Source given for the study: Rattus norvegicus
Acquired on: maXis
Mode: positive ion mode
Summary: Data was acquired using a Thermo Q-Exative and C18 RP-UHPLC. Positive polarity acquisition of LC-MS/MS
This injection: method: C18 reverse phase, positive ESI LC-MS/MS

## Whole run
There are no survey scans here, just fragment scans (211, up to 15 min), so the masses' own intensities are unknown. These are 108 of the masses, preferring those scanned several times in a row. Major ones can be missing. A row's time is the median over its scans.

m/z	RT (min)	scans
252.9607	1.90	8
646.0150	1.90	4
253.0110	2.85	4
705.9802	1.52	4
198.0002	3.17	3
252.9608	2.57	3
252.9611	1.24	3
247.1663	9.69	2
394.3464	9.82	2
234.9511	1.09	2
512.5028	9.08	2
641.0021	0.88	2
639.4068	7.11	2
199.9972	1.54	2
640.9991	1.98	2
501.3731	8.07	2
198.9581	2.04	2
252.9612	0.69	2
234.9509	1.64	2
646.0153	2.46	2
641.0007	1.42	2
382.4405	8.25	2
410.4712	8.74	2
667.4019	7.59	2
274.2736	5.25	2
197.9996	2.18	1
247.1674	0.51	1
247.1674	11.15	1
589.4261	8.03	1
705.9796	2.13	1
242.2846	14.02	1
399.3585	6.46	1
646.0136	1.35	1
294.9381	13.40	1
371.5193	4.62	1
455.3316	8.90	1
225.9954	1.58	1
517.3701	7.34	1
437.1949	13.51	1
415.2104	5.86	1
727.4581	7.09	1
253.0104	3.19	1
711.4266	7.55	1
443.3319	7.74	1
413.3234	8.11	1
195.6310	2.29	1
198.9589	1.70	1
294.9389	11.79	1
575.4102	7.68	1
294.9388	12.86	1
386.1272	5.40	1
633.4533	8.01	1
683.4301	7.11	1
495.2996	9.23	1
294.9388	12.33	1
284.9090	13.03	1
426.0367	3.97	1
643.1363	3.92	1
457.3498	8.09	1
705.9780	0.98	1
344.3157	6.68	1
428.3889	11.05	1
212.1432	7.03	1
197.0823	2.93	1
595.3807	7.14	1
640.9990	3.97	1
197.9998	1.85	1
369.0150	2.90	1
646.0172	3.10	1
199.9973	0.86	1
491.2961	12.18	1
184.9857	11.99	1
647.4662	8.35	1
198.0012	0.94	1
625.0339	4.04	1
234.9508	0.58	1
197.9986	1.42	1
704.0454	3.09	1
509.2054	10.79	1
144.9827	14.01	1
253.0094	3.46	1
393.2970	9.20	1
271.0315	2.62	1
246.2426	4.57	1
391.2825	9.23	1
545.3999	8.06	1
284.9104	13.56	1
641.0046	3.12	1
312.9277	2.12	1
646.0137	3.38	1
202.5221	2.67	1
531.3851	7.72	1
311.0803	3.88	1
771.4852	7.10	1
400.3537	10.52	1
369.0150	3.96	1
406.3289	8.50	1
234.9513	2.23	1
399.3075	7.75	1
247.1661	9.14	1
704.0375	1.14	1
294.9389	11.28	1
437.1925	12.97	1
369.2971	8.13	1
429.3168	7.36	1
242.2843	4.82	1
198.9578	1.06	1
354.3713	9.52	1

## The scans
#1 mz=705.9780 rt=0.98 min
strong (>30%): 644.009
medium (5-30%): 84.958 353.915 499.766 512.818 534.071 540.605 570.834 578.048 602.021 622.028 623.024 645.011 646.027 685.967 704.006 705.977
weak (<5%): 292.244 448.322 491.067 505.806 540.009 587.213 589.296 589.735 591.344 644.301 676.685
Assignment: Level 4: C19H22FNO20S2 | [M+K]+.
Peak formulas, by exact mass: 84.958 H2FS2+; 534.071 C16H21FNO18+; 578.048 C17H21FNO18S+; 602.021 C17H22FKNO17S+; 622.028 C19H21KNO20+ loss of HFS2; 685.967 C19H21KNO20S2+ loss of HF; 705.977 C19H22FKNO20S2+ precursor

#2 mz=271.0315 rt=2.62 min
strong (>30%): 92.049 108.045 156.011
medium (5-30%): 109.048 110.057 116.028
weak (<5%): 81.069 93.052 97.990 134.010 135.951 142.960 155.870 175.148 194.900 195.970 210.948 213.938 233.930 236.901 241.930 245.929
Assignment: [M+H]+ of C9H10N4O2S2; best candidate, uncertain: sulfamethizole, Cc1nnc(NS(=O)(=O)c2ccc(N)cc2)s1. Estimated probability 0.54. Class: Benzene and substituted derivatives. This scan alone may not settle the call.
Peak formulas, by exact mass: 92.049 C6H6N+; 108.045 C6H6NO+; 116.028 C3H6N3S+; 156.011 C6H6NO2S+
Candidates for C9H10N4O2S2 [M+H]+, with the chance of each: sulfamethizole, Cc1nnc(NS(=O)(=O)c2ccc(N)cc2)s1 0.54; none of these 0.46

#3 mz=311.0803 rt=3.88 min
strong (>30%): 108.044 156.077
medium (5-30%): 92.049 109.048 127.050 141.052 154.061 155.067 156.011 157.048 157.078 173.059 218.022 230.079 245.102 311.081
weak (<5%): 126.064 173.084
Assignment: [M+H]+ of C12H14N4O4S, probably Sulfadimethoxine, COc1cc(NS(=O)(=O)c2ccc(N)cc2)nc(OC)n1. Estimated probability 0.77.
Peak formulas, by exact mass: 92.049 C6H6N+ (piece *c1ccc(N)cc1); 108.044 C6H6NO+; 127.050 C5H7N2O2+; 154.061 C6H8N3O2+ (piece *Nc1cc(OC)nc(OC)n1); 156.011 C6H6NO2S+ (piece *S(=O)(=O)c1ccc(N)cc1); 156.077 C6H10N3O2+ (piece *Nc1cc(OC)nc(OC)n1); 218.022 C6H8N3O4S+ (piece *S(=O)(=O)Nc1cc(OC)nc(OC)n1); 245.102 C12H13N4O2+ loss of H2O2S; 311.081 C12H15N4O4S+ precursor
Candidates for C12H14N4O4S [M+H]+, with the chance of each: Sulfadimethoxine, COc1cc(NS(=O)(=O)c2ccc(N)cc2)nc(OC)n1 0.77; sulphamoprine, COc1cc(OC)nc(NS(=O)(=O)c2ccc(N)cc2)n1 0.09; Sulfadoxine, COc1ncnc(NS(=O)(=O)c2ccc(N)cc2)c1OC 0.05; none of these 0.09

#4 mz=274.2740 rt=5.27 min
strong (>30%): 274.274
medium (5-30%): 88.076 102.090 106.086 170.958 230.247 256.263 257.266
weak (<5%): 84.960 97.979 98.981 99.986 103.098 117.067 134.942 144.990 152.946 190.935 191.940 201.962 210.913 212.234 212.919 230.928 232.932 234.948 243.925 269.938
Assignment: Likely formula C16H35NO2 ([M+H]+, ion C16H36NO2+). Estimated probability 0.90.
Peak formulas, by exact mass: 88.076 C4H10NO+; 102.090 C5H12NO+; 106.086 C4H12NO2+; 230.247 C14H32NO+ loss of C2H4O; 256.263 C16H34NO+ loss of H2O; 274.274 C16H36NO2+ precursor

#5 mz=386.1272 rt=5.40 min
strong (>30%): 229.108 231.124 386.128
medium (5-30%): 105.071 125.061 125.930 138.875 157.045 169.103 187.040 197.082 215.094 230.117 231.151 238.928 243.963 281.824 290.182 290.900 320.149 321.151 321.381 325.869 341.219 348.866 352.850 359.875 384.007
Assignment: Likely formula C18H19N5O3S ([M+H]+, ion C18H20N5O3S+). This scan alone may not settle the call. Estimated probability 0.80.
Peak formulas, by exact mass: 105.071 C8H9+; 197.082 C11H9N4+; 215.094 C11H11N4O+; 229.108 C12H13N4O+; 230.117 C14H16NO2+; 231.124 C12H15N4O+; 320.149 C18H18N5O+ loss of H2O2S; 386.128 C18H20N5O3S+ precursor
Candidates for C18H19N5O3S [M+H]+, with the chance of each: COc1ccc(C)c(Nc2nccnc2NS(=O)(=O)c2cccc(N)c2)c1 0.11; Nc1ccc(S(=O)(=O)Nc2nc3ccccc3nc2N2CCOCC2)cc1 0.03; none of these 0.86

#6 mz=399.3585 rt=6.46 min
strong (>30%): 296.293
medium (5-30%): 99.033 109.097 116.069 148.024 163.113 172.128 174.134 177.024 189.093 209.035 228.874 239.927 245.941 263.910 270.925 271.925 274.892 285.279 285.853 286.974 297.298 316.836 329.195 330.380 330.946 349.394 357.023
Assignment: Likely formula C23H46N2O3 ([M+H]+, ion C23H47N2O3+). Estimated probability 0.77.
Peak formulas, by exact mass: 116.069 C5H10NO2+; 163.113 C11H15O+; 285.279 C18H37O2+; 296.293 C19H38NO+
Candidates for C23H46N2O3 [M+H]+, with the chance of each: pendecamaine, CCCCCCCCCCCCCCCC(=O)NCCC[N+](C)(C)CC(=O)[O-] 0.47; none of these 0.53

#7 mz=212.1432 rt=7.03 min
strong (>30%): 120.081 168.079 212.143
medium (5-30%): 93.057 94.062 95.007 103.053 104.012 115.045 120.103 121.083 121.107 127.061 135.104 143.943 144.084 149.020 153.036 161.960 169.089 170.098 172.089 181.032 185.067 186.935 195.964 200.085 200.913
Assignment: Likely formula C15H17N ([M+H]+, ion C15H18N+). Estimated probability 0.92.
Peak formulas, by exact mass: 103.053 C8H7+; 120.081 C8H10N+ loss of C7H8; 212.143 C15H18N+ precursor
Candidates for C15H17N [M+H]+, with the chance of each: N-phenyl-4-propan-2-ylaniline, CC(C)c1ccc(Nc2ccccc2)cc1 0.23; none of these 0.77

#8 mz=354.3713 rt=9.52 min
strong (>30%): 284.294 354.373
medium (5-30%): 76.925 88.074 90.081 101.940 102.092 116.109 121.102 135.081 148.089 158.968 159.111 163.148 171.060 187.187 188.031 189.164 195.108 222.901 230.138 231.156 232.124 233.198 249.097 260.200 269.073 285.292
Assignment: Likely formula C23H47NO ([M+H]+, ion C23H48NO+).

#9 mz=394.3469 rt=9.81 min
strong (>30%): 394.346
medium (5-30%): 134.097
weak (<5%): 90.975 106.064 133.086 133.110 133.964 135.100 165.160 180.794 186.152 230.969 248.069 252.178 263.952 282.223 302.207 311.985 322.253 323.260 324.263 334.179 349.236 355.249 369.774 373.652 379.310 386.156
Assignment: Likely formula C28H43N ([M+H]+, ion C28H44N+). This scan alone may not settle the call. Estimated probability 0.92.
Peak formulas, by exact mass: 106.064 C7H8N+; 134.097 C9H12N+; 282.223 C20H28N+; 322.253 C23H32N+ loss of C5H12; 394.346 C28H44N+ precursor

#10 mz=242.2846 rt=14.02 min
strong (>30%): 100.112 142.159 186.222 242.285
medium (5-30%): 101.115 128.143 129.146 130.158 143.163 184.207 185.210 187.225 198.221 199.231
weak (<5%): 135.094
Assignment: [M]+ of C16H36N, probably Tetrabutylammonium, CCCC[N+](CCCC)(CCCC)CCCC. Estimated probability 0.80.
Peak formulas, by exact mass: 100.112 C6H14N+; 128.143 C8H18N+; 130.158 C8H20N+; 142.159 C9H20N+; 184.207 C12H26N+ loss of C4H10; 186.222 C12H28N+ loss of C4H8; 198.221 C13H28N+ loss of C3H8; 242.285 C16H36N+ precursor
Candidates for C16H36N [M]+, with the chance of each: Tetrabutylammonium, CCCC[N+](CCCC)(CCCC)CCCC 0.80; none of these 0.20

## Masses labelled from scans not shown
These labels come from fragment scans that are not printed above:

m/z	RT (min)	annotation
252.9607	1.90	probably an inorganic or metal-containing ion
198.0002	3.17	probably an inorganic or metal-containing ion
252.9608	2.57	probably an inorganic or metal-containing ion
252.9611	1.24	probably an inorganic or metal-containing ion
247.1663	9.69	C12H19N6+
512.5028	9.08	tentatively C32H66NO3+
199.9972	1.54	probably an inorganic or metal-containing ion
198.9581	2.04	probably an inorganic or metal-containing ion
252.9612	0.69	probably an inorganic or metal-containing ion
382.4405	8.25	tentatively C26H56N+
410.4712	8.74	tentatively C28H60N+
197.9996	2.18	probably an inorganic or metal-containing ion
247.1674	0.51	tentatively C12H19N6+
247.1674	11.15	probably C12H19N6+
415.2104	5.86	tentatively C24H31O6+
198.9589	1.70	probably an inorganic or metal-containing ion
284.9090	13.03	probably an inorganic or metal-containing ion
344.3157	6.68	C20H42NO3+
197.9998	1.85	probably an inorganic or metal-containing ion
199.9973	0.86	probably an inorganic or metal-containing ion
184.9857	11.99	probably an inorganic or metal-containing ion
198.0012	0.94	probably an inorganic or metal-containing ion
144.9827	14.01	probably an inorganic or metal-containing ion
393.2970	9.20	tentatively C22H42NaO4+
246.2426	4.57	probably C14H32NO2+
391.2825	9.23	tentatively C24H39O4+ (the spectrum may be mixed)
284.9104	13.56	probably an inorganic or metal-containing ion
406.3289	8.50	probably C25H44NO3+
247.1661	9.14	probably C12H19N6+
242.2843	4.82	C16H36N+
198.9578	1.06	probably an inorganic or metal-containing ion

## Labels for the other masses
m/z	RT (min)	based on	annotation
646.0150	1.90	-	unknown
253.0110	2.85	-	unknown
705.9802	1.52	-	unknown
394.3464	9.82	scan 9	probably C28H43N [M+H]+
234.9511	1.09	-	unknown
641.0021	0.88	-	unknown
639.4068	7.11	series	probably an ethoxylated polymer, one of a series 44.026 Da apart in neutral mass
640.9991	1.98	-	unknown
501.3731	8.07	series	probably an ethoxylated polymer, one of a series 44.026 Da apart in neutral mass
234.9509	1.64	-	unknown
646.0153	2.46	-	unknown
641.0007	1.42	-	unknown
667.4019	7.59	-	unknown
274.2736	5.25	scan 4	probably C16H35NO2 [M+H]+
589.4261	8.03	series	probably an ethoxylated polymer, one of a series 44.026 Da apart in neutral mass
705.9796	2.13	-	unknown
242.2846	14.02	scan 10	likely Tetrabutylammonium, C16H36N [M]+, usually a lab contaminant
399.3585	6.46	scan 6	probably C23H46N2O3 [M+H]+
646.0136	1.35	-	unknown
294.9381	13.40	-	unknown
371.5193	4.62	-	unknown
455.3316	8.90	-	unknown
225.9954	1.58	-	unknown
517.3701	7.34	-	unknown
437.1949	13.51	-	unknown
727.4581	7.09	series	probably an ethoxylated polymer, one of a series 44.026 Da apart in neutral mass
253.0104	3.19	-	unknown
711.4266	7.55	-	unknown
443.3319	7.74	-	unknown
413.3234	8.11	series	probably an ethoxylated polymer, one of a series 44.026 Da apart in neutral mass
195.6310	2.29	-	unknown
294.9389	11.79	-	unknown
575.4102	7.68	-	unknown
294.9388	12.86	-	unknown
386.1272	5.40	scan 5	probably C18H19N5O3S [M+H]+
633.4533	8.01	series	probably an ethoxylated polymer, one of a series 44.026 Da apart in neutral mass
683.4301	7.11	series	probably an ethoxylated polymer, one of a series 44.026 Da apart in neutral mass
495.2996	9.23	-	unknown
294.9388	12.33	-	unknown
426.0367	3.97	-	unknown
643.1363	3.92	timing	probably [2M+Na]+ of the molecule that gives 311.0803 (likely Sulfadimethoxine), often an added standard
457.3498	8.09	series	probably an ethoxylated polymer, one of a series 44.026 Da apart in neutral mass
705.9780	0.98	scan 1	probably C19H22FNO20S2 [M+K]+
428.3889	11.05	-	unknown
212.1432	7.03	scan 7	probably C15H17N [M+H]+
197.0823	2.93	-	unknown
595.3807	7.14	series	probably an ethoxylated polymer, one of a series 44.026 Da apart in neutral mass
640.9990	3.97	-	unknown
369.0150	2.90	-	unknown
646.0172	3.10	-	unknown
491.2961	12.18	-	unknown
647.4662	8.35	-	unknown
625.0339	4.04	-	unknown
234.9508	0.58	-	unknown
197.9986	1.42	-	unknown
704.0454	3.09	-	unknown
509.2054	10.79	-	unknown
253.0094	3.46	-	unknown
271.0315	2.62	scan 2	tentatively sulfamethizole, C9H10N4O2S2 [M+H]+, often an added standard
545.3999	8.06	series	probably an ethoxylated polymer, one of a series 44.026 Da apart in neutral mass
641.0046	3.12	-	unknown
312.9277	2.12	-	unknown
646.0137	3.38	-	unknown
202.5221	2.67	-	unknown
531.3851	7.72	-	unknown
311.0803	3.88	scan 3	likely Sulfadimethoxine, C12H14N4O4S [M+H]+, often an added standard
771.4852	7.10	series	probably an ethoxylated polymer, one of a series 44.026 Da apart in neutral mass
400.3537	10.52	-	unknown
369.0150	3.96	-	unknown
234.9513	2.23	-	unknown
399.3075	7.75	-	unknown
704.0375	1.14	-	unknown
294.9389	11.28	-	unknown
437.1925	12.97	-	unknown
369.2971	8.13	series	probably an ethoxylated polymer, one of a series 44.026 Da apart in neutral mass
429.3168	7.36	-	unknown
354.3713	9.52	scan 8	probably C23H47NO [M+H]+

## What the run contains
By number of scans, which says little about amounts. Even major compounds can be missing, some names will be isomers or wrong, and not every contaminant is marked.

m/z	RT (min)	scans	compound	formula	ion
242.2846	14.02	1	likely Tetrabutylammonium, usually a lab contaminant	C16H36N	[M]+
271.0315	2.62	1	tentatively sulfamethizole, often an added standard	C9H10N4O2S2	[M+H]+
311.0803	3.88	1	likely Sulfadimethoxine, often an added standard	C12H14N4O4S	[M+H]+